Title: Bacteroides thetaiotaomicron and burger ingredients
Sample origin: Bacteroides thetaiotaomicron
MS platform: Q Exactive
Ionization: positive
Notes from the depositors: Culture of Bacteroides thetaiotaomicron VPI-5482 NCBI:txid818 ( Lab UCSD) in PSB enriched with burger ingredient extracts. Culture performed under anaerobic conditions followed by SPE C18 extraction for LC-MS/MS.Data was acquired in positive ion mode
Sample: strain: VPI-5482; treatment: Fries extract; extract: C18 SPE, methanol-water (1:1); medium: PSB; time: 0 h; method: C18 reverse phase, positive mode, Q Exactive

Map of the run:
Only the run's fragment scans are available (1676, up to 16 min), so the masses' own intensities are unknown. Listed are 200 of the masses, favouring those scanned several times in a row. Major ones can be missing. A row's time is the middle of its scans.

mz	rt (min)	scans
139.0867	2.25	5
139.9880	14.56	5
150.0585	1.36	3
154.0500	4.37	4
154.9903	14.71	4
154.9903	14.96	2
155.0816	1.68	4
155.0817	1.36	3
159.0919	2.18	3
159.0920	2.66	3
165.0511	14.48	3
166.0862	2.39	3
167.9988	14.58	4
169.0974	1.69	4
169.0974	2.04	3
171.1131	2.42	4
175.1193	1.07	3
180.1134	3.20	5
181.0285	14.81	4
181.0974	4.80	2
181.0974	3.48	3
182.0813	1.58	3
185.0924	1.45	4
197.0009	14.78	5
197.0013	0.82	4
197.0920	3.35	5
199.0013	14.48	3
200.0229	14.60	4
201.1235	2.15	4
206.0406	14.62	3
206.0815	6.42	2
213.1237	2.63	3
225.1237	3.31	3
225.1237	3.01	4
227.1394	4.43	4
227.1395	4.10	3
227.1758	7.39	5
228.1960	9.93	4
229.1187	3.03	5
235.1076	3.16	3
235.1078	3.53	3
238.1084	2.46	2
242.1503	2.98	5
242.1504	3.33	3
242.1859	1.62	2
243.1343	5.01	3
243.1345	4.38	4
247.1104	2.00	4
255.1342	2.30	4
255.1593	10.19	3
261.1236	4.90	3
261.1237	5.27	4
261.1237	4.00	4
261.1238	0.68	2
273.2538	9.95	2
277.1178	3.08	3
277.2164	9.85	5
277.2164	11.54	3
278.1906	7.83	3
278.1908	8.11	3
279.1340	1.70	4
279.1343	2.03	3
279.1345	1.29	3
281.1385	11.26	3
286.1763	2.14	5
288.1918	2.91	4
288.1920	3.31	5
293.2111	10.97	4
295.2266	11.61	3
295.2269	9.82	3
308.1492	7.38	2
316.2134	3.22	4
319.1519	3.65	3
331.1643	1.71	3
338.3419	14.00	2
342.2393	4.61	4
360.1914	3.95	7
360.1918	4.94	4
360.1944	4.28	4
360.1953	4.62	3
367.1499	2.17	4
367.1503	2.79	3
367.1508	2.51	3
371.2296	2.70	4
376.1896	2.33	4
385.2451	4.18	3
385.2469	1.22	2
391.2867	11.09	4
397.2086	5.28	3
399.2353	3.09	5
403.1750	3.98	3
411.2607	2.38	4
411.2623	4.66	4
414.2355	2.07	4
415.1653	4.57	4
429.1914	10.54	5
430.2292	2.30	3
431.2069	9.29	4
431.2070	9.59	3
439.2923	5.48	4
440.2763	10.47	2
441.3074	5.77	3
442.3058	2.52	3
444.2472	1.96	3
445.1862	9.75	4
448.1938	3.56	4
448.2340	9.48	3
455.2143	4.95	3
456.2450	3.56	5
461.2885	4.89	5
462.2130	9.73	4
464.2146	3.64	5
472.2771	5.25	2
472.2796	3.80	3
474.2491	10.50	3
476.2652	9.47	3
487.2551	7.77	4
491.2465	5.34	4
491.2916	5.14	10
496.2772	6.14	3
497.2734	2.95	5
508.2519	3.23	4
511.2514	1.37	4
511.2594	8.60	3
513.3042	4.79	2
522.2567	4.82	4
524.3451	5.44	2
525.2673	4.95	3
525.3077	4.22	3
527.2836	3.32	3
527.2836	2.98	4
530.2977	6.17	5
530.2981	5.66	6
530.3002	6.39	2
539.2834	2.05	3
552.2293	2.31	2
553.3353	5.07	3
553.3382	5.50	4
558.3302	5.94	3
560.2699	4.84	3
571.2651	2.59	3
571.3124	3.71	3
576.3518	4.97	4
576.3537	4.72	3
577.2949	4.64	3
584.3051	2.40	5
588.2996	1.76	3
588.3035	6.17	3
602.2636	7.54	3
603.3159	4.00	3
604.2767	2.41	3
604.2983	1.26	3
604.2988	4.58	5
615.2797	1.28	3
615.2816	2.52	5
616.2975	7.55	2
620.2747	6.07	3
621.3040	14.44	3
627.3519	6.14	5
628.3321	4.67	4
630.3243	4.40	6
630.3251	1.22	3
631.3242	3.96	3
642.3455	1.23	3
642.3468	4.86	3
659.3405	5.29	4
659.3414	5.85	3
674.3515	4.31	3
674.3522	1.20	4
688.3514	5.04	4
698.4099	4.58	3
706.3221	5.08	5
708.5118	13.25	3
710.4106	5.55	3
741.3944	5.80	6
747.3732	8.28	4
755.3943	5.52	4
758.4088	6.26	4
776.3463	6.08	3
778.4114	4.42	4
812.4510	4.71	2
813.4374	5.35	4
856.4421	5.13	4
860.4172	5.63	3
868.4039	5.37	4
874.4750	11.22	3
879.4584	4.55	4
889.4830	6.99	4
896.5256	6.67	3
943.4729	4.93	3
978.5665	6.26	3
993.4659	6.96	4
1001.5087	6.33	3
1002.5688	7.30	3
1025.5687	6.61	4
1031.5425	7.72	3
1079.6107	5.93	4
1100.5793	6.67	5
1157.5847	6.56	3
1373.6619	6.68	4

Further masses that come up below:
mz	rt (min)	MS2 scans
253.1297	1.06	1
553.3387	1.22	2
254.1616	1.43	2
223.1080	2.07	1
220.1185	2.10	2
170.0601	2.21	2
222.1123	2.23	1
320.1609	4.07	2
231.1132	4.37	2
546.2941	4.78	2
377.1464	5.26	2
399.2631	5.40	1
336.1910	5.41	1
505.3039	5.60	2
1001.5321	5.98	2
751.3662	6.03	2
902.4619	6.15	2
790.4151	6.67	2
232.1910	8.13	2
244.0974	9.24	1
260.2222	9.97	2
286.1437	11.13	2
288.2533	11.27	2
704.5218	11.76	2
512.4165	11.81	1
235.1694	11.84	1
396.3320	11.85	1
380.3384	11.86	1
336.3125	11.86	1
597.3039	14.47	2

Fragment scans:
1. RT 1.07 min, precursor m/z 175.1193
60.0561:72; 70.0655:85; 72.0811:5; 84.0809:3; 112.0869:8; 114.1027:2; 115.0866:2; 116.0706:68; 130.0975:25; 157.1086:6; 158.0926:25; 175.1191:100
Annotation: Arginine, C6H14N4O2, [M+H]+, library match (level 2). SMILES N=C(N)NCCCC(N)C(=O)O. Compound class: Organic acids and derivatives > Carboxylic acids and derivatives.
Peak formulas, by exact mass: m/z 175.1191 C6H15N4O2+ (precursor) | m/z 158.0926 C6H12N3O2+ (NH3 lost) | m/z 157.1086 C6H13N4O+ (H2O lost) | m/z 130.0975 C5H12N3O+ (CH3NO lost) | m/z 116.0706 C5H10NO2+ (*CCCC(N)C(=O)O) | m/z 115.0866 C5H11N2O+ (CH4N2O lost) | m/z 114.1027 C5H12N3+ (CH3NO2 lost) | m/z 112.0869 C5H10N3+ (CH5NO2 lost) | m/z 72.0811 C4H10N+ (C2H5N3O2 lost) | m/z 70.0655 C4H8N+ (C2H7N3O2 lost)

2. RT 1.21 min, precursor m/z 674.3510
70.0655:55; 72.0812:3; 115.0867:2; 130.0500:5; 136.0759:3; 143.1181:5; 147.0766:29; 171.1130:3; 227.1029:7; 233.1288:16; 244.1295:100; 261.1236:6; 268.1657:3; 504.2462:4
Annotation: [M+H]+ of C32H47N7O9; a weak lead is CC(N)C(=O)NC(C(=O)N1CCCC1C(=O)NC(Cc1ccc(O)cc1)C(=O)N1CCCC1C(=O)NC(CCC(N)=O)C(=O)O)C(C)C or something close to it. Class: Carboxylic acids and derivatives.
Peak formulas, by exact mass: m/z 504.2462 C24H34N5O7+ (C8H14N2O2 lost) | m/z 261.1236 C14H17N2O3+ | m/z 244.1295 C10H18N3O4+ | m/z 233.1288 C13H17N2O2+ | m/z 227.1029 C10H15N2O4+ | m/z 147.0766 C5H11N2O3+ | m/z 143.1181 C7H15N2O+ | m/z 130.0500 C5H8NO3+ | m/z 70.0655 C4H8N+
Ranked candidates for C32H47N7O9 [M+H]+: 34% CC(N)C(=O)NC(C(=O)N1CCCC1C(=O)NC(Cc1ccc(O)cc1)C(=O)N1CCCC1C(=O)NC(CCC(N)=O)C(=O)O)C(C)C | 66% something else

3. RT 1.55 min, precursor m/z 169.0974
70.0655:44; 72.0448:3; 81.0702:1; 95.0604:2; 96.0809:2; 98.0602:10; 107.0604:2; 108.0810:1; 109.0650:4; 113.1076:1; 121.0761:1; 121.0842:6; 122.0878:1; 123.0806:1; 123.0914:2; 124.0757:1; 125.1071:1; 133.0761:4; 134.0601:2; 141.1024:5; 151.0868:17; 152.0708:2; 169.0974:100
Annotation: [M+H]+ of C8H12N2O2; best candidate, uncertain: Cyclo(-Ala-Pro), CC1N=C(O)C2CCCN2C1=O. Class: Carboxylic acids and derivatives.
Peak formulas, by exact mass: m/z 169.0974 C8H13N2O2+ (precursor) | m/z 152.0708 C8H10NO2+ (NH3 lost) | m/z 151.0868 C8H11N2O+ (H2O lost) | m/z 141.1024 C7H13N2O+ (CO lost) | m/z 133.0761 C8H9N2+ (2 H2O lost) | m/z 123.0914 C7H11N2+ (CH2O2 lost) | m/z 109.0650 C7H9O+ (CH4N2O lost) | m/z 107.0604 C6H7N2+ (C2H6O2 lost) | m/z 98.0602 C5H8NO+ (C3H5NO lost) | m/z 95.0604 C5H7N2+ (C3H6O2 lost) | m/z 72.0448 C3H6NO+ (C5H7NO lost) | m/z 70.0655 C4H8N+ (C4H5NO2 lost)
Ranked candidates for C8H12N2O2 [M+H]+: 69% Cyclo(-Ala-Pro), CC1N=C(O)C2CCCN2C1=O | 31% something else

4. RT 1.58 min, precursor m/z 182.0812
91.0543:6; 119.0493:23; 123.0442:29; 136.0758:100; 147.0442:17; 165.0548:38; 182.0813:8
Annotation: Level 2: Tyrosine | C9H11NO3 | [M+H]+ | NC(Cc1ccc(O)cc1)C(=O)O. Class: Organic acids and derivatives / Carboxylic acids and derivatives.
Peak formulas, by exact mass: m/z 182.0813 C9H12NO3+ (precursor) | m/z 165.0548 C9H9O3+ (NH3 lost) | m/z 147.0442 C9H7O2+ (H2O + NH3 lost) | m/z 136.0758 C8H10NO+ (CH2O2 lost) | m/z 123.0442 C7H7O2+ (C2H5NO lost) | m/z 119.0493 C8H7O+ (CH5NO2 lost) | m/z 91.0543 C7H7+ (C2H5NO3 lost)

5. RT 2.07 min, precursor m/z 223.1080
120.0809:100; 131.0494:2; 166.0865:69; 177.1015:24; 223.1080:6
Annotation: C11H14N2O3, seen as [M+H]+. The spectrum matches Glycyl-L-phenylalanine, NCC(=O)NC(Cc1ccccc1)C(=O)O (MSI level 2).
Peak formulas, by exact mass: m/z 223.1080 C11H15N2O3+ (precursor) | m/z 177.1015 C10H13N2O+ (CH2O2 lost) | m/z 166.0865 C9H12NO2+ (*NC(Cc1ccccc1)C(=O)O) | m/z 131.0494 C9H7O+ (C2H8N2O2 lost) | m/z 120.0809 C8H10N+ phenylalanine immonium

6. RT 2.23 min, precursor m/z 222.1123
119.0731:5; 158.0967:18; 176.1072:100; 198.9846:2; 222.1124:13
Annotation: [M+H]+ of C12H15NO3; best candidate, uncertain: 2-(2-oxopropylamino)-3-phenylpropanoic acid, CC(=O)CNC(Cc1ccccc1)C(=O)O.
Peak formulas, by exact mass: m/z 222.1124 C12H16NO3+ (precursor) | m/z 176.1072 C11H14NO+ (CH2O2 lost) | m/z 158.0967 C11H12N+ (CH2O2 + H2O lost)
Ranked candidates for C12H15NO3 [M+H]+: 55% 2-(2-oxopropylamino)-3-phenylpropanoic acid, CC(=O)CNC(Cc1ccccc1)C(=O)O | 45% something else

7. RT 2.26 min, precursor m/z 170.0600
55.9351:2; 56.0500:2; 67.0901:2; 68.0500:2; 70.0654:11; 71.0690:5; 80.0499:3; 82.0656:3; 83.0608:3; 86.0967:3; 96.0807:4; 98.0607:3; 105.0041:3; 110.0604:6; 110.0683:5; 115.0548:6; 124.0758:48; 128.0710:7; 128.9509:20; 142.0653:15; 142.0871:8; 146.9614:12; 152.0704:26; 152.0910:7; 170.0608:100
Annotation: [M+H-H2O]+ of C11H9NO2; best candidate, uncertain: Indoleacrylic acid, O=C(O)C=Cc1c[nH]c2ccccc12.

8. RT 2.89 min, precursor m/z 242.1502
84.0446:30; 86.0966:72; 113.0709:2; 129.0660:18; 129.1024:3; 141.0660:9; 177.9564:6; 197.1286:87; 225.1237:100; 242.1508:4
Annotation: [M+H]+ of C11H19N3O3; a weak lead is CC(C)CC1NC(=O)C(CCC(N)=O)NC1=O or something close to it. Class: Carboxylic acids and derivatives.
Peak formulas, by exact mass: m/z 242.1508 C11H20N3O3+ (precursor) | m/z 225.1237 C11H17N2O3+ (NH3 lost) | m/z 197.1286 C10H17N2O2+ (CH3NO lost) | m/z 141.0660 C6H9N2O2+ (C5H11NO lost) | m/z 129.0660 C5H9N2O2+ (C6H11NO lost) | m/z 86.0966 C5H12N+ (C6H8N2O3 lost) | m/z 84.0446 C4H6NO+ (C7H14N2O2 lost)

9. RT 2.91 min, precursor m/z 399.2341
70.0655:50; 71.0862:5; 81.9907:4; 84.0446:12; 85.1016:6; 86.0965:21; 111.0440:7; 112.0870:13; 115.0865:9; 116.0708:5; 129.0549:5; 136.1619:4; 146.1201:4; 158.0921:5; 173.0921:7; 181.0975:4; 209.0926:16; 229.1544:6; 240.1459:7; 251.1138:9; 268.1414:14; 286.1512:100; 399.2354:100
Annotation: [M+H]+ of C17H30N6O5; a weak lead is Pyroglutamylisoleucylarginine, CCC(C)C(NC(=O)C1CCC(=O)N1)C(=O)NC(CCCN=C(N)N)C(=O)O or something close to it.
Peak formulas, by exact mass: m/z 399.2354 C17H31N6O5+ (precursor) | m/z 286.1512 C11H20N5O4+ (C6H11NO lost) | m/z 268.1414 C11H18N5O3+ (C6H13NO2 lost) | m/z 251.1138 C11H15N4O3+ (C6H16N2O2 lost) | m/z 240.1459 C10H18N5O2+ (C7H13NO3 lost) | m/z 229.1544 C11H21N2O3+ (C6H10N4O2 lost) | m/z 209.0926 C10H13N2O3+ (C7H18N4O2 lost) | m/z 181.0975 C9H13N2O2+ | m/z 173.0921 C7H13N2O3+ | m/z 158.0921 C6H12N3O2+ | m/z 129.0549 C6H9O3+ | m/z 116.0708 C5H10NO2+ | m/z 115.0865 C5H11N2O+ | m/z 112.0870 C5H10N3+ | m/z 111.0440 C6H7O2+ | m/z 86.0965 C5H12N+ | m/z 85.1016 C6H13+ | m/z 84.0446 C4H6NO+ | m/z 71.0862 C5H11+ | m/z 70.0655 C4H8N+

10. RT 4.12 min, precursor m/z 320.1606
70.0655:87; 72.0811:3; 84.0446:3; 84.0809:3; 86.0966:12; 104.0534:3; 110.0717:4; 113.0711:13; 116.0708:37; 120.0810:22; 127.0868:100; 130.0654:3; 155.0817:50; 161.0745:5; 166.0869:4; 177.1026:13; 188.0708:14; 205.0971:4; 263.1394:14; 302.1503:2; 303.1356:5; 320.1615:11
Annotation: [M+H]+ of C16H21N3O4; a weak lead is Gly-Phe-Pro, NCC(=O)NC(Cc1ccccc1)C(=O)N1CCCC1C(=O)O or something close to it. Class: Carboxylic acids and derivatives.
Peak formulas, by exact mass: m/z 320.1615 C16H22N3O4+ (precursor) | m/z 303.1356 C16H19N2O4+ (NH3 lost) | m/z 263.1394 C14H19N2O3+ (C2H3NO lost) | m/z 188.0708 C11H10NO2+ (C5H12N2O2 lost) | m/z 177.1026 C10H13N2O+ (C6H9NO3 lost) | m/z 166.0869 C9H12NO2+ (C7H10N2O2 lost) | m/z 155.0817 C7H11N2O2+ (C9H11NO2 lost) | m/z 127.0868 C6H11N2O+ (C10H11NO3 lost) | m/z 120.0810 C8H10N+ | m/z 116.0708 C5H10NO2+ | m/z 113.0711 C5H9N2O+ | m/z 86.0966 C5H12N+ | m/z 70.0655 C4H8N+
Ranked candidates for C16H21N3O4 [M+H]+: 34% Gly-Phe-Pro, NCC(=O)NC(Cc1ccccc1)C(=O)N1CCCC1C(=O)O | 15% Gly-Pro-Phe, NCC(=O)N1CCCC1C(=O)NC(Cc1ccccc1)C(=O)O | 51% something else

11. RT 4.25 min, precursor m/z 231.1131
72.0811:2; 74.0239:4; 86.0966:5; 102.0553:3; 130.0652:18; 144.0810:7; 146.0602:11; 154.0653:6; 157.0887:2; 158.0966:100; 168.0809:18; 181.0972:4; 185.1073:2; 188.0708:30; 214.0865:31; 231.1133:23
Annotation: Tetrahydroharman-3-carboxylic acid, C13H14N2O2, [M+H]+, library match (level 2). SMILES CC1NC(C(=O)O)Cc2c1[nH]c1ccccc21. Belongs to Alkaloids and derivatives > Harmala alkaloids.
Peak formulas, by exact mass: m/z 231.1133 C13H15N2O2+ (precursor) | m/z 214.0865 C13H12NO2+ (NH3 lost) | m/z 188.0708 C11H10NO2+ (C2H5N lost) | m/z 185.1073 C12H13N2+ (CH2O2 lost) | m/z 168.0809 C12H10N+ (CH5NO2 lost) | m/z 158.0966 C11H12N+ (C2H3NO2 lost) | m/z 154.0653 C11H8N+ (C2H7NO2 lost) | m/z 146.0602 C9H8NO+ (C4H7NO lost) | m/z 144.0810 C10H10N+ (C3H5NO2 lost) | m/z 130.0652 C9H8N+ indolylmethyl (quinolinium) | m/z 102.0553 C4H8NO2+ (C9H7N lost) | m/z 74.0239 C2H4NO2+ (C11H11N lost)

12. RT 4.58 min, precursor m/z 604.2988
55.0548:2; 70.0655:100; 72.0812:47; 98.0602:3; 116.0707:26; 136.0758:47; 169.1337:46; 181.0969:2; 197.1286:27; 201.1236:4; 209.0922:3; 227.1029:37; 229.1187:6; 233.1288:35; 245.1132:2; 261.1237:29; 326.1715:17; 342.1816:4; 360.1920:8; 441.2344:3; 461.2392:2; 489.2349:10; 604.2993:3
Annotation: [M+H]+ of C29H41N5O9; a weak lead is beta-casochemotide-1, CC(C)C(NC(=O)C1CCCN1C(=O)C(N)Cc1ccc(O)cc1)C(=O)NC(CCC(=O)O)C(=O)N1CCCC1C(=O)O or something close to it. Class: Polypeptides.
Peak formulas, by exact mass: m/z 604.2993 C29H42N5O9+ (precursor) | m/z 489.2349 C24H33N4O7+ (C5H9NO2 lost) | m/z 360.1920 C19H26N3O4+ | m/z 326.1715 C15H24N3O5+ | m/z 261.1237 C14H17N2O3+ | m/z 233.1288 C13H17N2O2+ | m/z 229.1187 C10H17N2O4+ | m/z 227.1029 C10H15N2O4+ | m/z 201.1236 C9H17N2O3+ | m/z 197.1286 C10H17N2O2+ | m/z 169.1337 C9H17N2O+ | m/z 136.0758 C8H10NO+ | m/z 116.0707 C5H10NO2+ | m/z 72.0812 C4H10N+ | m/z 70.0655 C4H8N+
Ranked candidates for C29H41N5O9 [M+H]+: 50% beta-casochemotide-1, CC(C)C(NC(=O)C1CCCN1C(=O)C(N)Cc1ccc(O)cc1)C(=O)NC(CCC(=O)O)C(=O)N1CCCC1C(=O)O | 50% something else

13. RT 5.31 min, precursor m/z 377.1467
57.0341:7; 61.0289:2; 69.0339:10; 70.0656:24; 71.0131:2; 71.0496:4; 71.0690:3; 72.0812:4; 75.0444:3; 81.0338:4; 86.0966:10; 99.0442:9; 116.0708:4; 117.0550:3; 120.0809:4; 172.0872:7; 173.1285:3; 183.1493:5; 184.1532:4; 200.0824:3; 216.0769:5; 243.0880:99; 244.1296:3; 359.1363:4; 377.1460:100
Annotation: Tentative: Riboflavin (C17H20N4O6, [M+H]+), Cc1cc2nc3c(O)nc(=O)nc-3n(CC(O)C(O)C(O)CO)c2cc1C, or a close isomer.
Peak formulas, by exact mass: m/z 377.1460 C17H21N4O6+ (precursor) | m/z 359.1363 C17H19N4O5+ (H2O lost) | m/z 243.0880 C12H11N4O2+ (C5H10O4 lost) | m/z 216.0769 C11H10N3O2+ (C6H11NO4 lost) | m/z 200.0824 C11H10N3O+ (C6H11NO5 lost) | m/z 172.0872 C10H10N3+ | m/z 117.0550 C5H9O3+ | m/z 99.0442 C5H7O2+ | m/z 81.0338 C5H5O+ | m/z 75.0444 C3H7O2+ | m/z 71.0496 C4H7O+ | m/z 71.0131 C3H3O2+ | m/z 69.0339 C4H5O+ | m/z 61.0289 C2H5O2+ | m/z 57.0341 C3H5O+

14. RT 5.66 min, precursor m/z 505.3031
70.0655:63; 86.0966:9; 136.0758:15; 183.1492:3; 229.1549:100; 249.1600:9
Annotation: [M+H]+ of C26H40N4O6; a weak lead is CCC(C)C(NC(=O)C1CCCN1C(=O)C(NC(=O)C(N)Cc1ccc(O)cc1)C(C)CC)C(=O)O or something close to it.
Peak formulas, by exact mass: m/z 249.1600 C14H21N2O2+ | m/z 229.1549 C11H21N2O3+ | m/z 136.0758 C8H10NO+ | m/z 86.0966 C5H12N+ | m/z 70.0655 C4H8N+

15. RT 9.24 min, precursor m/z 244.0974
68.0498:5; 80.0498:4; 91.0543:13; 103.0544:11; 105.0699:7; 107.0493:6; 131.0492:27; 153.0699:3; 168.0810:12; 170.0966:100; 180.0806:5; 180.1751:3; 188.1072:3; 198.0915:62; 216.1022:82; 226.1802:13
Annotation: [M+H]+ of C14H13NO3, probably 2-(2-formylpyrrol-1-yl)-3-phenylpropanoic acid, O=Cc1cccn1C(Cc1ccccc1)C(=O)O.
Peak formulas, by exact mass: m/z 216.1022 C13H14NO2+ (CO lost) | m/z 198.0915 C13H12NO+ (CH2O2 lost) | m/z 180.0806 C13H10N+ (CH2O2 + H2O lost) | m/z 170.0966 C12H12N+ (C2H2O3 lost) | m/z 168.0810 C12H10N+ (C2H4O3 lost) | m/z 131.0492 C9H7O+ (C5H7NO2 lost) | m/z 107.0493 C7H7O+ (C7H7NO2 lost) | m/z 105.0699 C8H9+ (C6H5NO3 lost) | m/z 103.0544 C8H7+ (C6H7NO3 lost) | m/z 91.0543 C7H7+ benzyl/tropylium | m/z 80.0498 C5H6N+ (C9H8O3 lost) | m/z 68.0498 C4H6N+ (C10H8O3 lost)
Ranked candidates for C14H13NO3 [M+H]+: 71% 2-(2-formylpyrrol-1-yl)-3-phenylpropanoic acid, O=Cc1cccn1C(Cc1ccccc1)C(=O)O | 4% O=C(O)C1=CCC2C(Cc3ccccc3)C(=O)N12 | 25% something else

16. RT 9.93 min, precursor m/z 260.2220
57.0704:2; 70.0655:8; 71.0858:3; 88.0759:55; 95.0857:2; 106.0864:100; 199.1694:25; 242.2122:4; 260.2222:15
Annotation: [M+H]+ of C14H29NO3, probably N,N-bis(2-hydroxyethyl)decanamide, CCCCCCCCCC(=O)N(CCO)CCO. Class: Fatty Acyls.
Peak formulas, by exact mass: m/z 260.2222 C14H30NO3+ (precursor) | m/z 199.1694 C12H23O2+ (C2H7NO lost) | m/z 106.0864 C4H12NO2+ (*N(CCO)CCO) | m/z 88.0759 C4H10NO+ (C10H20O2 lost) | m/z 70.0655 C4H8N+ (C10H22O3 lost)
Ranked candidates for C14H29NO3 [M+H]+: 77% N,N-bis(2-hydroxyethyl)decanamide, CCCCCCCCCC(=O)N(CCO)CCO | 23% something else

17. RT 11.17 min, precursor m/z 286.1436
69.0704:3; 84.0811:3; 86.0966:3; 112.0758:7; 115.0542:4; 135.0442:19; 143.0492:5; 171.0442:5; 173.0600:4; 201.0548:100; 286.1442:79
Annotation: [M+H]+ of Piperine (C17H19NO3); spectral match. O=C(C=CC=Cc1ccc2c(c1)OCO2)N1CCCCC1.
Peak formulas, by exact mass: m/z 286.1442 C17H20NO3+ (precursor) | m/z 201.0548 C12H9O3+ (*C(=O)C=CC=Cc1ccc2c(c1)OCO2) | m/z 173.0600 C11H9O2+ (*C=CC=Cc1ccc2c(c1)OCO2) | m/z 171.0442 C11H7O2+ (C6H13NO lost) | m/z 143.0492 C10H7O+ (C7H13NO2 lost) | m/z 135.0442 C8H7O2+ (C9H13NO lost) | m/z 115.0542 C9H7+ (C8H13NO3 lost) | m/z 112.0758 C6H10NO+ (*C(=O)N1CCCCC1) | m/z 86.0966 C5H12N+ (*N1CCCCC1) | m/z 84.0811 C5H10N+ tetrahydropyridinium (piperidine type)

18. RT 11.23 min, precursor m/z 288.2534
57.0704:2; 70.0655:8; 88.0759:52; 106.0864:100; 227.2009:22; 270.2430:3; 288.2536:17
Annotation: Lauryl diethanolamide, C16H33NO3, [M+H]+, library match (level 2). SMILES CCCCCCCCCCCC(=O)N(CCO)CCO Chain, branch and double-bond positions are not determined.
Peak formulas, by exact mass: m/z 288.2536 C16H34NO3+ (precursor) | m/z 270.2430 C16H32NO2+ (H2O lost) | m/z 227.2009 C14H27O2+ (C2H7NO lost) | m/z 106.0864 C4H12NO2+ (C12H22O lost) | m/z 88.0759 C4H10NO+ | m/z 70.0655 C4H8N+ | m/z 57.0704 C4H9+

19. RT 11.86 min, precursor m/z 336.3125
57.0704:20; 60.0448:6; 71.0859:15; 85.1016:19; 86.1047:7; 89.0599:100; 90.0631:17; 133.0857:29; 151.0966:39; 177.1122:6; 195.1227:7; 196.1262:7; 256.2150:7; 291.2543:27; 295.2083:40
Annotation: Likely Triethylene Glycol Monododecyl Ether, CCCCCCCCCCCCOCCOCCOCCO or a close isomer (C18H38O4, [M+NH4]+). Class: Organooxygen compounds.
Peak formulas, by exact mass: m/z 291.2543 C16H35O4+ (C2H7N lost) | m/z 151.0966 C6H15O4+ (C12H27N lost) | m/z 85.1016 C6H13+ | m/z 71.0859 C5H11+ | m/z 57.0704 C4H9+

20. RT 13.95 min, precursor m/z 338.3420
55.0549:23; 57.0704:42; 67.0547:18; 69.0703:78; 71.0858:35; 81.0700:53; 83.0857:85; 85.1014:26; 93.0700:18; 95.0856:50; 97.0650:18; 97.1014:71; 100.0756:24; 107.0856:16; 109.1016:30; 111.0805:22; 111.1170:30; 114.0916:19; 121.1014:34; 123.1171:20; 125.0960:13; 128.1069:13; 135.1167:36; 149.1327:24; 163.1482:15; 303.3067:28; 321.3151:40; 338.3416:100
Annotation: [M+H]+ of FA 22:1 amide, C22H43NO; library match, given at the level the spectrum supports. Belongs to fatty acid amide.
Peak formulas, by exact mass: m/z 338.3416 C22H44NO+ (precursor) | m/z 321.3151 C22H41O+ (NH3 lost) | m/z 163.1482 C12H19+ | m/z 149.1327 C11H17+ | m/z 135.1167 C10H15+ | m/z 128.1069 C7H14NO+ | m/z 125.0960 C8H13O+ | m/z 123.1171 C9H15+ | m/z 121.1014 C9H13+ | m/z 114.0916 C6H12NO+ | m/z 111.1170 C8H15+ | m/z 111.0805 C7H11O+ | m/z 109.1016 C8H13+ | m/z 107.0856 C8H11+ | m/z 100.0756 C5H10NO+ | m/z 97.1014 C7H13+ | m/z 97.0650 C6H9O+ | m/z 95.0856 C7H11+ | m/z 93.0700 C7H9+ | m/z 85.1014 C6H13+ | m/z 83.0857 C6H11+ | m/z 81.0700 C6H9+ | m/z 71.0858 C5H11+ | m/z 69.0703 C5H9+ | m/z 67.0547 C5H7+ | m/z 57.0704 C4H9+ | m/z 55.0549 C4H7+

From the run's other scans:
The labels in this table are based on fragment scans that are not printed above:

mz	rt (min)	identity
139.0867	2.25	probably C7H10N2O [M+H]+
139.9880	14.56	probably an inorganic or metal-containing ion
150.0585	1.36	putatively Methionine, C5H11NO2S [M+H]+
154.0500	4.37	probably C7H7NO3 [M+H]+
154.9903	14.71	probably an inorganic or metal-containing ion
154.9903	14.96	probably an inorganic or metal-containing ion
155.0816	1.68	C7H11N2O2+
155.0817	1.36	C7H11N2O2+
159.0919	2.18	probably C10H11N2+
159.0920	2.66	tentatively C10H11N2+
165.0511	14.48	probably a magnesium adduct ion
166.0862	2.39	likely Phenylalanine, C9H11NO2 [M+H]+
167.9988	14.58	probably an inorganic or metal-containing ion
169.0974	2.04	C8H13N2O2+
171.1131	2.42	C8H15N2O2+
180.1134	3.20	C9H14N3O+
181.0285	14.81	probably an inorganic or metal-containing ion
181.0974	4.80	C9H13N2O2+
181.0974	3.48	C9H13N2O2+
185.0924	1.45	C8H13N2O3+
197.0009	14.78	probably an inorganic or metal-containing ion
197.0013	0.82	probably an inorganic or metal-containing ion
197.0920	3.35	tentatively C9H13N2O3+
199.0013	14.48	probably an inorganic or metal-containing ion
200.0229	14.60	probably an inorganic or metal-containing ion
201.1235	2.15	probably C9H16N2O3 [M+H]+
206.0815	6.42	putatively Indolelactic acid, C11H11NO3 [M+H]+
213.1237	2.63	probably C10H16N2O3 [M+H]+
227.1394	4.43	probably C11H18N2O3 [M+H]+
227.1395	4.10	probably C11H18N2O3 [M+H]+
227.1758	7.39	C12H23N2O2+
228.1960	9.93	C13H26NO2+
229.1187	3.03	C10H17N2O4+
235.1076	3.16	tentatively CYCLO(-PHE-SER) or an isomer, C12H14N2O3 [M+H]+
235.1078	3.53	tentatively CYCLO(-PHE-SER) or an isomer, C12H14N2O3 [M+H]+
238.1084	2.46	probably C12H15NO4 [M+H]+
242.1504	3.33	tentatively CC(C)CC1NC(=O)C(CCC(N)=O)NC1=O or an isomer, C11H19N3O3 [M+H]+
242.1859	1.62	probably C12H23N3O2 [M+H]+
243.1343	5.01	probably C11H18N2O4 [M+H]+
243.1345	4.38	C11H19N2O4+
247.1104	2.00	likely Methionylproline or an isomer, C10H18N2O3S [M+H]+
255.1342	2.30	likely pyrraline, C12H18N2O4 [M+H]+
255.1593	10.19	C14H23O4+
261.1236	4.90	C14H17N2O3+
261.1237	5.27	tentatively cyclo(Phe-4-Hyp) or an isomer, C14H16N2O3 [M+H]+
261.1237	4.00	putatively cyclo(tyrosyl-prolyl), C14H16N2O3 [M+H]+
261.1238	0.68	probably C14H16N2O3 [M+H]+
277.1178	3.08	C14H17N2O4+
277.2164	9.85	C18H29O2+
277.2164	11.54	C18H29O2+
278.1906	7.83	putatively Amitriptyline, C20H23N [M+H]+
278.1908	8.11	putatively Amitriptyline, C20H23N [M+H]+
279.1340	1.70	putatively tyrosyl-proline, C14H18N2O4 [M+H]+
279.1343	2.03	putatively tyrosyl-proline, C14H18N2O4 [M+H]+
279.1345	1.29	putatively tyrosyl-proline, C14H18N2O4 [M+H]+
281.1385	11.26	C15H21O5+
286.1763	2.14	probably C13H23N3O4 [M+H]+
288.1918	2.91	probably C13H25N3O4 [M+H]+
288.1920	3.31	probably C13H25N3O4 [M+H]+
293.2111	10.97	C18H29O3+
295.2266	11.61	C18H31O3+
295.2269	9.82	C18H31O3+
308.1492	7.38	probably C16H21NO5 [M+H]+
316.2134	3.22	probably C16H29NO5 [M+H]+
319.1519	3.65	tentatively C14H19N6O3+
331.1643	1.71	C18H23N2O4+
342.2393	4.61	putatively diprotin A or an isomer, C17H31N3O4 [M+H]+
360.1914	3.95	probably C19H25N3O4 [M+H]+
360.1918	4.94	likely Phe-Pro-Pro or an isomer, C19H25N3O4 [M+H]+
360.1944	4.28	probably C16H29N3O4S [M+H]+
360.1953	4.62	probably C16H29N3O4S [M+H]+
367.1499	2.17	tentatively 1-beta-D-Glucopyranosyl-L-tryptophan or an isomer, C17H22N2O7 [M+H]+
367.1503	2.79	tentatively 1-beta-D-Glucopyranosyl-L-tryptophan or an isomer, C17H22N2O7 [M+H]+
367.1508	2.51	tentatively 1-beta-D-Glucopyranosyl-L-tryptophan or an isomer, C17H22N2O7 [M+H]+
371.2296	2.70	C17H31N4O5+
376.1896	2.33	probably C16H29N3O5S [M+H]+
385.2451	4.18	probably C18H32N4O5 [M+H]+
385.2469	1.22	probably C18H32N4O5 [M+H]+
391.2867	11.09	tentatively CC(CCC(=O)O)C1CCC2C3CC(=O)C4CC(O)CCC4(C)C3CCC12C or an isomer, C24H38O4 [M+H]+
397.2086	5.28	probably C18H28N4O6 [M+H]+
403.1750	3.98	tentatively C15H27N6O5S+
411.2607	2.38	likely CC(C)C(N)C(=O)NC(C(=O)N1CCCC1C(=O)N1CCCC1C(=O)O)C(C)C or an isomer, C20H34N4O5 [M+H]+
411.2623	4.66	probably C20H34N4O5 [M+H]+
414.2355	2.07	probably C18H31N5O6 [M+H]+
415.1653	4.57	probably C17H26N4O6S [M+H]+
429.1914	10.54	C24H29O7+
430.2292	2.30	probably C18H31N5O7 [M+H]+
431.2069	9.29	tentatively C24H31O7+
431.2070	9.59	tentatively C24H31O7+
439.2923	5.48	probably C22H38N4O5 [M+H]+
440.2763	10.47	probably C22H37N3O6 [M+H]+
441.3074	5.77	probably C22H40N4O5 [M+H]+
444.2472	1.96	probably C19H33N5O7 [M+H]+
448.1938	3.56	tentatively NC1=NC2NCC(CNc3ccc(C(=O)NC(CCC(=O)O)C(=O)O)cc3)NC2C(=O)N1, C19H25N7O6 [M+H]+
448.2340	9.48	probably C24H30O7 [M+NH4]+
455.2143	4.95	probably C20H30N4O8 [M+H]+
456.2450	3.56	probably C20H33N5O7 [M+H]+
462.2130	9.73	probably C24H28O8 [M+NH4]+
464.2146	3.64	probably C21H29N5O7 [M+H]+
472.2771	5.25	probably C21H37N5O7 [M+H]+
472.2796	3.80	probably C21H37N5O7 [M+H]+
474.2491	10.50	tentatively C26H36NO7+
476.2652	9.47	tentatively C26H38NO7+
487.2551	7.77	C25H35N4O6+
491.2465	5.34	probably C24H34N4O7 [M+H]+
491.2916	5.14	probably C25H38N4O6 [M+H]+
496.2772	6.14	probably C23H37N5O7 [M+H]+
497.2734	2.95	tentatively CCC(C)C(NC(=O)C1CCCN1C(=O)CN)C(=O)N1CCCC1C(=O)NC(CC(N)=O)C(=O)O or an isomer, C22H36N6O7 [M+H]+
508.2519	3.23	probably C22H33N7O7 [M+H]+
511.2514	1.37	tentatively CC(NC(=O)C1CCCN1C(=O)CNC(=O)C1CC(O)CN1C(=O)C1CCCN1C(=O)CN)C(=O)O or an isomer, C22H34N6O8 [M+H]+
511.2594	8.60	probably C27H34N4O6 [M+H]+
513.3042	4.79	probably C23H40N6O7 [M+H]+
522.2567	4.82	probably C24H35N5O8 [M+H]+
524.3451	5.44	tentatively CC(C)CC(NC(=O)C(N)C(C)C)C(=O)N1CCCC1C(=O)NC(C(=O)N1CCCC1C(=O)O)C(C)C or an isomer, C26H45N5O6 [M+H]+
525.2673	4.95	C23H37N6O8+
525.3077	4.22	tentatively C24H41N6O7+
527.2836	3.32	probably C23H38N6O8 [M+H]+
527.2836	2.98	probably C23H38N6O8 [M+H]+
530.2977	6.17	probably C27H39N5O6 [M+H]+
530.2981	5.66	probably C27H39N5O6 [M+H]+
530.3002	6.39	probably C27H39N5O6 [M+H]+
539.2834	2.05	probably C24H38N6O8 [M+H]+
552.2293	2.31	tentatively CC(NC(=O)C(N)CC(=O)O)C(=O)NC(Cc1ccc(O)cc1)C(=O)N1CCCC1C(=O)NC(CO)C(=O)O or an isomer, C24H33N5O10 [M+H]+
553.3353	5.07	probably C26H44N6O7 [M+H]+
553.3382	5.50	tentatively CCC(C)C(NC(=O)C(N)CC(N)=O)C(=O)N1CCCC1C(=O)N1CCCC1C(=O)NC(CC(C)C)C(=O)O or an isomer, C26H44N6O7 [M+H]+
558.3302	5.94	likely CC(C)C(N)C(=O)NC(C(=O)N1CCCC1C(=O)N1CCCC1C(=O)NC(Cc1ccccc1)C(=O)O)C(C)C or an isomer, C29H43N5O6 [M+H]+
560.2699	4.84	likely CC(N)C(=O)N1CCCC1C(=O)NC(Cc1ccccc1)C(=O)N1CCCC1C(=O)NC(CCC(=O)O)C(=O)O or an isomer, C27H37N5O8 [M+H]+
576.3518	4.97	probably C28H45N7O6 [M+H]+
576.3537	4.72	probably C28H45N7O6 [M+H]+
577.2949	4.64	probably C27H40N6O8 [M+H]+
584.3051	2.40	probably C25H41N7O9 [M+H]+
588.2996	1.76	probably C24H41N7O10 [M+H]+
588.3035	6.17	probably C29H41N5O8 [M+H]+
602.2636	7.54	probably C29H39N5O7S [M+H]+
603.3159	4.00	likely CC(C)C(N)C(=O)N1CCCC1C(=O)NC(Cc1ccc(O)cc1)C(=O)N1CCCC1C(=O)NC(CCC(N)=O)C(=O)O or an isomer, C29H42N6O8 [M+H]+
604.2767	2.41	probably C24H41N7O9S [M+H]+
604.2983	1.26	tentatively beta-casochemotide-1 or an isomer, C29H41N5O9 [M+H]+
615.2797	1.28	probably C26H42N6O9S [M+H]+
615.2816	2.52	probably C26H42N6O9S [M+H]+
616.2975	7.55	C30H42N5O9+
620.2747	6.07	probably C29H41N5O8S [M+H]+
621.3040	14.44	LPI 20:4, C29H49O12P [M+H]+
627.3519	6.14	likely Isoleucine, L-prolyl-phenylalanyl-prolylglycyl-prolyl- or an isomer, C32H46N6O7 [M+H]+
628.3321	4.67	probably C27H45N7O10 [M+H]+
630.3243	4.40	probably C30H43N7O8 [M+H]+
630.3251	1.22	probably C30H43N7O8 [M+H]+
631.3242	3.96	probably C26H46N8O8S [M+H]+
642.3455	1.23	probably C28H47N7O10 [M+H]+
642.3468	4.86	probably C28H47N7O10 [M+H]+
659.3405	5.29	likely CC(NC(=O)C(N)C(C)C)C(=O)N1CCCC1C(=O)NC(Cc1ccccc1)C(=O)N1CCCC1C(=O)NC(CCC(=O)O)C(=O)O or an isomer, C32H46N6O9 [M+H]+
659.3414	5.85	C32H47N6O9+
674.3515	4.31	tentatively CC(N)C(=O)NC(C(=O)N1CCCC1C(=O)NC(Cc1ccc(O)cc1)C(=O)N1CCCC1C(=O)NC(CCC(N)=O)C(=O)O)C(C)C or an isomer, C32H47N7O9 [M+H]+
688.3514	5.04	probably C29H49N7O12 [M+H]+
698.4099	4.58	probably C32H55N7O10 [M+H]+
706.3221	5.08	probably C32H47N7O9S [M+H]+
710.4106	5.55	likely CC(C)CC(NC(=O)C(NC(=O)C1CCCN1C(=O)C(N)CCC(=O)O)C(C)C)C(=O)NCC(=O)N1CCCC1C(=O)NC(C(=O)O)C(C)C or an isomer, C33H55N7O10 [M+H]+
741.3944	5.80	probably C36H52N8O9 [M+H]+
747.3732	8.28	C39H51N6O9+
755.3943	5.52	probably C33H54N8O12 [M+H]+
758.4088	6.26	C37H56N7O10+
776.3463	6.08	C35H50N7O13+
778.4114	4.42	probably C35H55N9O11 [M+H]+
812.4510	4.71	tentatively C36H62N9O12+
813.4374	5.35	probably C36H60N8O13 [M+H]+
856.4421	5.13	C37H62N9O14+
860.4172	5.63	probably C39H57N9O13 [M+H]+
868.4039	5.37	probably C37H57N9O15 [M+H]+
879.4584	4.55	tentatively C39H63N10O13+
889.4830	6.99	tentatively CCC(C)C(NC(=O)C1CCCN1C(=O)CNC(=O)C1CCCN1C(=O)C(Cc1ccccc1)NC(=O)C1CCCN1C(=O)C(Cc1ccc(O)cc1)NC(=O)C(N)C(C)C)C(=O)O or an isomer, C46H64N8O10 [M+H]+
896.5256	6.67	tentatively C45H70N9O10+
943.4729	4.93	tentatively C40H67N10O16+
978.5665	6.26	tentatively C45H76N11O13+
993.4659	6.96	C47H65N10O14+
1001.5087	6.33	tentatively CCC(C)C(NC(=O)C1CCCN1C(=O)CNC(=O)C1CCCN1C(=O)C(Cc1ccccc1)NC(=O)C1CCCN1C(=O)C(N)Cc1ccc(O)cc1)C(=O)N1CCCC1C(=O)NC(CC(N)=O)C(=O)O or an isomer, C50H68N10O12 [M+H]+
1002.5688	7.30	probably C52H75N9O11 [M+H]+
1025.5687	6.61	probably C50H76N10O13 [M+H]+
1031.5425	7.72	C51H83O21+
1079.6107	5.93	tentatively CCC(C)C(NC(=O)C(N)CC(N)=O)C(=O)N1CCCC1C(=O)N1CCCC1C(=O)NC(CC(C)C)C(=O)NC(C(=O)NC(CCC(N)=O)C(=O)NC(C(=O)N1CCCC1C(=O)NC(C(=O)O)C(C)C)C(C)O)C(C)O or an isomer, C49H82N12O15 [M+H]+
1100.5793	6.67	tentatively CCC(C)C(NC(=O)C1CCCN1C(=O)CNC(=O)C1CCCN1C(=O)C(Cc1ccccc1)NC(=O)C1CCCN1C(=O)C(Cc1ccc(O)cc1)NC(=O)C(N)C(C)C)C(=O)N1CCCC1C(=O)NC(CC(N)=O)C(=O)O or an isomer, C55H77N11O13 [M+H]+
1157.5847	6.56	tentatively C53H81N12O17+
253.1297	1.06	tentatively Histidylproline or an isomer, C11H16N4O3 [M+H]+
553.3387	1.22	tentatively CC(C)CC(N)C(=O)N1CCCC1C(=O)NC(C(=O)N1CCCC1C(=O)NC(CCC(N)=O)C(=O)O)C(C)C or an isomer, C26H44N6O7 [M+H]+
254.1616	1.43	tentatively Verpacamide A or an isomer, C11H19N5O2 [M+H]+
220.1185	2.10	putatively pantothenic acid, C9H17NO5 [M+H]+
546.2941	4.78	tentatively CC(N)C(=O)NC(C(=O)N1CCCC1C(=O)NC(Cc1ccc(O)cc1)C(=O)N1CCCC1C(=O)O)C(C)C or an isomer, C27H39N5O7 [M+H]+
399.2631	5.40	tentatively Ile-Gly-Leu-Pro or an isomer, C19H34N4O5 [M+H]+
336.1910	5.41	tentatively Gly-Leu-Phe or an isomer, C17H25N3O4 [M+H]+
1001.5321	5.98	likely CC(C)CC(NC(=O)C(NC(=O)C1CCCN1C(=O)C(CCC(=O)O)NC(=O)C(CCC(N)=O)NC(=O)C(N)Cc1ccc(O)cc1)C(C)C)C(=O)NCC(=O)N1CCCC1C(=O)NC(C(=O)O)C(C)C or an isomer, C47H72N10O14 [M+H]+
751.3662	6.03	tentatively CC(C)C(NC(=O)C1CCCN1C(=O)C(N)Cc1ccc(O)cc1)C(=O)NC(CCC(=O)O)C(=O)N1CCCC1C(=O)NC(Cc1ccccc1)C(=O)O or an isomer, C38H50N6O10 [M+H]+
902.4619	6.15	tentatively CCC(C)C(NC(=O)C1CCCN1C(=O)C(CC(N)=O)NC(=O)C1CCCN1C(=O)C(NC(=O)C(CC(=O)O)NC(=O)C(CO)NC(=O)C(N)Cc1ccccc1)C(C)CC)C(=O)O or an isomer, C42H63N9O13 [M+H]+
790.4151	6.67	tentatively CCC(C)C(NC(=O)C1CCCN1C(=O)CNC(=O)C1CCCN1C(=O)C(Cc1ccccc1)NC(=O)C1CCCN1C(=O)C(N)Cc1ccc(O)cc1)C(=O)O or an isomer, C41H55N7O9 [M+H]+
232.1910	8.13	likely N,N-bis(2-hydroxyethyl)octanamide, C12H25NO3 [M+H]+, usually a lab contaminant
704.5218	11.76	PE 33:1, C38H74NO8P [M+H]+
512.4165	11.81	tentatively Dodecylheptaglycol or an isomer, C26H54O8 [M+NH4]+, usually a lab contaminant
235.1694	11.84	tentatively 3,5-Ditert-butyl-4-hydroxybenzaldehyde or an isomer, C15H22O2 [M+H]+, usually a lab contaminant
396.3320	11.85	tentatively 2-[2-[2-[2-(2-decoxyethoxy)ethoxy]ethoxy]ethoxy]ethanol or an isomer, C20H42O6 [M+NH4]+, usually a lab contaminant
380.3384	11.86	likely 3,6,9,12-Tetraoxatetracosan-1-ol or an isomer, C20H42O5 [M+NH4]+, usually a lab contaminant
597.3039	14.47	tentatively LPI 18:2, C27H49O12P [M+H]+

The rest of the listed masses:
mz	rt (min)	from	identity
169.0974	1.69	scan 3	tentatively Cyclo(-Ala-Pro), C8H12N2O2 [M+H]+
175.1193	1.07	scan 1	putatively Arginine, C6H14N4O2 [M+H]+
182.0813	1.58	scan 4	putatively Tyrosine, C9H11NO3 [M+H]+
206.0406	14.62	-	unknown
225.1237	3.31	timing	probably [M+H-NH3]+ of the molecule that gives 242.1504 (tentatively CC(C)CC1NC(=O)C(CCC(N)=O)NC1=O or an isomer)
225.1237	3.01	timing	probably [M+H-NH3]+ of the molecule that gives 242.1503 (tentatively CC(C)CC1NC(=O)C(CCC(N)=O)NC1=O or an isomer)
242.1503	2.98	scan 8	tentatively CC(C)CC1NC(=O)C(CCC(N)=O)NC1=O or an isomer, C11H19N3O3 [M+H]+
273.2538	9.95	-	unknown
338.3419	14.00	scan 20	putatively FA 22:1 amide, C22H43NO [M+H]+, usually a lab contaminant
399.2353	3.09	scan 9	tentatively Pyroglutamylisoleucylarginine or an isomer, C17H30N6O5 [M+H]+
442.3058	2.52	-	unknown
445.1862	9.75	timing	probably [M+H]+ of the molecule that gives 462.2130 (C24H28O8)
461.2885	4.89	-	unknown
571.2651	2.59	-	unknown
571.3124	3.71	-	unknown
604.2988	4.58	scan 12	tentatively beta-casochemotide-1 or an isomer, C29H41N5O9 [M+H]+
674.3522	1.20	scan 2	tentatively CC(N)C(=O)NC(C(=O)N1CCCC1C(=O)NC(Cc1ccc(O)cc1)C(=O)N1CCCC1C(=O)NC(CCC(N)=O)C(=O)O)C(C)C or an isomer, C32H47N7O9 [M+H]+
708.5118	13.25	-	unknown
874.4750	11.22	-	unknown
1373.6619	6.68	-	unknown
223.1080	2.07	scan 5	putatively Glycyl-L-phenylalanine, C11H14N2O3 [M+H]+
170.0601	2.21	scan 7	tentatively Indoleacrylic acid, C11H9NO2 [M+H-H2O]+
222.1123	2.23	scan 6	tentatively 2-(2-oxopropylamino)-3-phenylpropanoic acid, C12H15NO3 [M+H]+
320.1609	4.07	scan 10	tentatively Gly-Phe-Pro or an isomer, C16H21N3O4 [M+H]+
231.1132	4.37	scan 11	putatively Tetrahydroharman-3-carboxylic acid, C13H14N2O2 [M+H]+
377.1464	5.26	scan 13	tentatively Riboflavin or an isomer, C17H20N4O6 [M+H]+
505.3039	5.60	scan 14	tentatively CCC(C)C(NC(=O)C1CCCN1C(=O)C(NC(=O)C(N)Cc1ccc(O)cc1)C(C)CC)C(=O)O or an isomer, C26H40N4O6 [M+H]+
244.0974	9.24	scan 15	likely 2-(2-formylpyrrol-1-yl)-3-phenylpropanoic acid, C14H13NO3 [M+H]+
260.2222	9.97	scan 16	likely N,N-bis(2-hydroxyethyl)decanamide, C14H29NO3 [M+H]+, usually a lab contaminant
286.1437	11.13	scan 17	putatively Piperine, C17H19NO3 [M+H]+
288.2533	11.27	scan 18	putatively Lauryl diethanolamide or an isomer, C16H33NO3 [M+H]+, usually a lab contaminant
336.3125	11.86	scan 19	likely Triethylene Glycol Monododecyl Ether or an isomer, C18H38O4 [M+NH4]+, usually a lab contaminant

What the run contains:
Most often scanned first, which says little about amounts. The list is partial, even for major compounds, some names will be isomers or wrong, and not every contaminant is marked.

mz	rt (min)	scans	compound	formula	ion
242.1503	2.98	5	tentatively CC(C)CC1NC(=O)C(CCC(N)=O)NC1=O or an isomer	C11H19N3O3	[M+H]+
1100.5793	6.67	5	tentatively CCC(C)C(NC(=O)C1CCCN1C(=O)CNC(=O)C1CCCN1C(=O)C(Cc1ccccc1)NC(=O)C1CCCN1C(=O)C(Cc1ccc(O)cc1)NC(=O)C(N)C(C)C)C(=O)N1CCCC1C(=O)NC(CC(N)=O)C(=O)O or an isomer	C55H77N11O13	[M+H]+
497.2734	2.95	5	tentatively CCC(C)C(NC(=O)C1CCCN1C(=O)CN)C(=O)N1CCCC1C(=O)NC(CC(N)=O)C(=O)O or an isomer	C22H36N6O7	[M+H]+
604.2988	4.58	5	tentatively beta-casochemotide-1 or an isomer	C29H41N5O9	[M+H]+
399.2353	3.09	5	tentatively Pyroglutamylisoleucylarginine or an isomer	C17H30N6O5	[M+H]+
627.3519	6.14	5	likely Isoleucine, L-prolyl-phenylalanyl-prolylglycyl-prolyl- or an isomer	C32H46N6O7	[M+H]+
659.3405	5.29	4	likely CC(NC(=O)C(N)C(C)C)C(=O)N1CCCC1C(=O)NC(Cc1ccccc1)C(=O)N1CCCC1C(=O)NC(CCC(=O)O)C(=O)O or an isomer	C32H46N6O9	[M+H]+
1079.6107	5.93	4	tentatively CCC(C)C(NC(=O)C(N)CC(N)=O)C(=O)N1CCCC1C(=O)N1CCCC1C(=O)NC(CC(C)C)C(=O)NC(C(=O)NC(CCC(N)=O)C(=O)NC(C(=O)N1CCCC1C(=O)NC(C(=O)O)C(C)C)C(C)O)C(C)O or an isomer	C49H82N12O15	[M+H]+
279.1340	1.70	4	putatively tyrosyl-proline	C14H18N2O4	[M+H]+
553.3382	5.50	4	tentatively CCC(C)C(NC(=O)C(N)CC(N)=O)C(=O)N1CCCC1C(=O)N1CCCC1C(=O)NC(CC(C)C)C(=O)O or an isomer	C26H44N6O7	[M+H]+
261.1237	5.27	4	tentatively cyclo(Phe-4-Hyp) or an isomer	C14H16N2O3	[M+H]+
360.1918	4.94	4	likely Phe-Pro-Pro or an isomer	C19H25N3O4	[M+H]+
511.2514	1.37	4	tentatively CC(NC(=O)C1CCCN1C(=O)CNC(=O)C1CC(O)CN1C(=O)C1CCCN1C(=O)CN)C(=O)O or an isomer	C22H34N6O8	[M+H]+
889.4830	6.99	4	tentatively CCC(C)C(NC(=O)C1CCCN1C(=O)CNC(=O)C1CCCN1C(=O)C(Cc1ccccc1)NC(=O)C1CCCN1C(=O)C(Cc1ccc(O)cc1)NC(=O)C(N)C(C)C)C(=O)O or an isomer	C46H64N8O10	[M+H]+
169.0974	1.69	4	tentatively Cyclo(-Ala-Pro)	C8H12N2O2	[M+H]+
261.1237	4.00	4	putatively cyclo(tyrosyl-prolyl)	C14H16N2O3	[M+H]+
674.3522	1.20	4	tentatively CC(N)C(=O)NC(C(=O)N1CCCC1C(=O)NC(Cc1ccc(O)cc1)C(=O)N1CCCC1C(=O)NC(CCC(N)=O)C(=O)O)C(C)C or an isomer	C32H47N7O9	[M+H]+
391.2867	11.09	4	tentatively CC(CCC(=O)O)C1CCC2C3CC(=O)C4CC(O)CCC4(C)C3CCC12C or an isomer	C24H38O4	[M+H]+
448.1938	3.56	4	tentatively NC1=NC2NCC(CNc3ccc(C(=O)NC(CCC(=O)O)C(=O)O)cc3)NC2C(=O)N1	C19H25N7O6	[M+H]+
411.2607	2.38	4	likely CC(C)C(N)C(=O)NC(C(=O)N1CCCC1C(=O)N1CCCC1C(=O)O)C(C)C or an isomer	C20H34N4O5	[M+H]+
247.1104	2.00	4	likely Methionylproline or an isomer	C10H18N2O3S	[M+H]+
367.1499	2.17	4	tentatively 1-beta-D-Glucopyranosyl-L-tryptophan or an isomer	C17H22N2O7	[M+H]+
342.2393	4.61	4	putatively diprotin A or an isomer	C17H31N3O4	[M+H]+
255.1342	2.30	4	likely pyrraline	C12H18N2O4	[M+H]+
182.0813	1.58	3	putatively Tyrosine	C9H11NO3	[M+H]+
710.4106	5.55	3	likely CC(C)CC(NC(=O)C(NC(=O)C1CCCN1C(=O)C(N)CCC(=O)O)C(C)C)C(=O)NCC(=O)N1CCCC1C(=O)NC(C(=O)O)C(C)C or an isomer	C33H55N7O10	[M+H]+
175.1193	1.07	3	putatively Arginine	C6H14N4O2	[M+H]+
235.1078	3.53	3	tentatively CYCLO(-PHE-SER) or an isomer	C12H14N2O3	[M+H]+
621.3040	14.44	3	LPI 20:4	C29H49O12P	[M+H]+
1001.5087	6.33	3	tentatively CCC(C)C(NC(=O)C1CCCN1C(=O)CNC(=O)C1CCCN1C(=O)C(Cc1ccccc1)NC(=O)C1CCCN1C(=O)C(N)Cc1ccc(O)cc1)C(=O)N1CCCC1C(=O)NC(CC(N)=O)C(=O)O or an isomer	C50H68N10O12	[M+H]+
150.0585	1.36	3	putatively Methionine	C5H11NO2S	[M+H]+
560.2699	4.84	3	likely CC(N)C(=O)N1CCCC1C(=O)NC(Cc1ccccc1)C(=O)N1CCCC1C(=O)NC(CCC(=O)O)C(=O)O or an isomer	C27H37N5O8	[M+H]+
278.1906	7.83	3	putatively Amitriptyline	C20H23N	[M+H]+
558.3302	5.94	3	likely CC(C)C(N)C(=O)NC(C(=O)N1CCCC1C(=O)N1CCCC1C(=O)NC(Cc1ccccc1)C(=O)O)C(C)C or an isomer	C29H43N5O6	[M+H]+
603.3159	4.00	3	likely CC(C)C(N)C(=O)N1CCCC1C(=O)NC(Cc1ccc(O)cc1)C(=O)N1CCCC1C(=O)NC(CCC(N)=O)C(=O)O or an isomer	C29H42N6O8	[M+H]+
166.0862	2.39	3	likely Phenylalanine	C9H11NO2	[M+H]+
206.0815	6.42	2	putatively Indolelactic acid	C11H11NO3	[M+H]+
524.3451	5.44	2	tentatively CC(C)CC(NC(=O)C(N)C(C)C)C(=O)N1CCCC1C(=O)NC(C(=O)N1CCCC1C(=O)O)C(C)C or an isomer	C26H45N5O6	[M+H]+
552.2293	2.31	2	tentatively CC(NC(=O)C(N)CC(=O)O)C(=O)NC(Cc1ccc(O)cc1)C(=O)N1CCCC1C(=O)NC(CO)C(=O)O or an isomer	C24H33N5O10	[M+H]+
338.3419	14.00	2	putatively FA 22:1 amide, usually a lab contaminant	C22H43NO	[M+H]+
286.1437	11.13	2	putatively Piperine	C17H19NO3	[M+H]+
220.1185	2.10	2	putatively pantothenic acid	C9H17NO5	[M+H]+
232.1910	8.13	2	likely N,N-bis(2-hydroxyethyl)octanamide, usually a lab contaminant	C12H25NO3	[M+H]+
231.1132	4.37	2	putatively Tetrahydroharman-3-carboxylic acid	C13H14N2O2	[M+H]+
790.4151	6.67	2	tentatively CCC(C)C(NC(=O)C1CCCN1C(=O)CNC(=O)C1CCCN1C(=O)C(Cc1ccccc1)NC(=O)C1CCCN1C(=O)C(N)Cc1ccc(O)cc1)C(=O)O or an isomer	C41H55N7O9	[M+H]+
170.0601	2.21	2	tentatively Indoleacrylic acid	C11H9NO2	[M+H-H2O]+
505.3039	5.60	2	tentatively CCC(C)C(NC(=O)C1CCCN1C(=O)C(NC(=O)C(N)Cc1ccc(O)cc1)C(C)CC)C(=O)O or an isomer	C26H40N4O6	[M+H]+
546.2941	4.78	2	tentatively CC(N)C(=O)NC(C(=O)N1CCCC1C(=O)NC(Cc1ccc(O)cc1)C(=O)N1CCCC1C(=O)O)C(C)C or an isomer	C27H39N5O7	[M+H]+
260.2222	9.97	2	likely N,N-bis(2-hydroxyethyl)decanamide, usually a lab contaminant	C14H29NO3	[M+H]+
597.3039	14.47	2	tentatively LPI 18:2	C27H49O12P	[M+H]+
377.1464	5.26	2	tentatively Riboflavin or an isomer	C17H20N4O6	[M+H]+
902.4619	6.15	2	tentatively CCC(C)C(NC(=O)C1CCCN1C(=O)C(CC(N)=O)NC(=O)C1CCCN1C(=O)C(NC(=O)C(CC(=O)O)NC(=O)C(CO)NC(=O)C(N)Cc1ccccc1)C(C)CC)C(=O)O or an isomer	C42H63N9O13	[M+H]+
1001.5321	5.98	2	likely CC(C)CC(NC(=O)C(NC(=O)C1CCCN1C(=O)C(CCC(=O)O)NC(=O)C(CCC(N)=O)NC(=O)C(N)Cc1ccc(O)cc1)C(C)C)C(=O)NCC(=O)N1CCCC1C(=O)NC(C(=O)O)C(C)C or an isomer	C47H72N10O14	[M+H]+
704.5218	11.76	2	PE 33:1	C38H74NO8P	[M+H]+
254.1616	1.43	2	tentatively Verpacamide A or an isomer	C11H19N5O2	[M+H]+
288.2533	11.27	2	putatively Lauryl diethanolamide or an isomer, usually a lab contaminant	C16H33NO3	[M+H]+
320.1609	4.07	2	tentatively Gly-Phe-Pro or an isomer	C16H21N3O4	[M+H]+
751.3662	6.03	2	tentatively CC(C)C(NC(=O)C1CCCN1C(=O)C(N)Cc1ccc(O)cc1)C(=O)NC(CCC(=O)O)C(=O)N1CCCC1C(=O)NC(Cc1ccccc1)C(=O)O or an isomer	C38H50N6O10	[M+H]+
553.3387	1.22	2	tentatively CC(C)CC(N)C(=O)N1CCCC1C(=O)NC(C(=O)N1CCCC1C(=O)NC(CCC(N)=O)C(=O)O)C(C)C or an isomer	C26H44N6O7	[M+H]+
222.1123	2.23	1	tentatively 2-(2-oxopropylamino)-3-phenylpropanoic acid	C12H15NO3	[M+H]+
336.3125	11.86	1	likely Triethylene Glycol Monododecyl Ether or an isomer, usually a lab contaminant	C18H38O4	[M+NH4]+
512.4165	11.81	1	tentatively Dodecylheptaglycol or an isomer, usually a lab contaminant	C26H54O8	[M+NH4]+
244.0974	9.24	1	likely 2-(2-formylpyrrol-1-yl)-3-phenylpropanoic acid	C14H13NO3	[M+H]+
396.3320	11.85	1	tentatively 2-[2-[2-[2-(2-decoxyethoxy)ethoxy]ethoxy]ethoxy]ethanol or an isomer, usually a lab contaminant	C20H42O6	[M+NH4]+
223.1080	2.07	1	putatively Glycyl-L-phenylalanine	C11H14N2O3	[M+H]+
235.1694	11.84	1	tentatively 3,5-Ditert-butyl-4-hydroxybenzaldehyde or an isomer, usually a lab contaminant	C15H22O2	[M+H]+
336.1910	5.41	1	tentatively Gly-Leu-Phe or an isomer	C17H25N3O4	[M+H]+
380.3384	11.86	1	likely 3,6,9,12-Tetraoxatetracosan-1-ol or an isomer, usually a lab contaminant	C20H42O5	[M+NH4]+
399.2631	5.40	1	tentatively Ile-Gly-Leu-Pro or an isomer	C19H34N4O5	[M+H]+
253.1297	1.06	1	tentatively Histidylproline or an isomer	C11H16N4O3	[M+H]+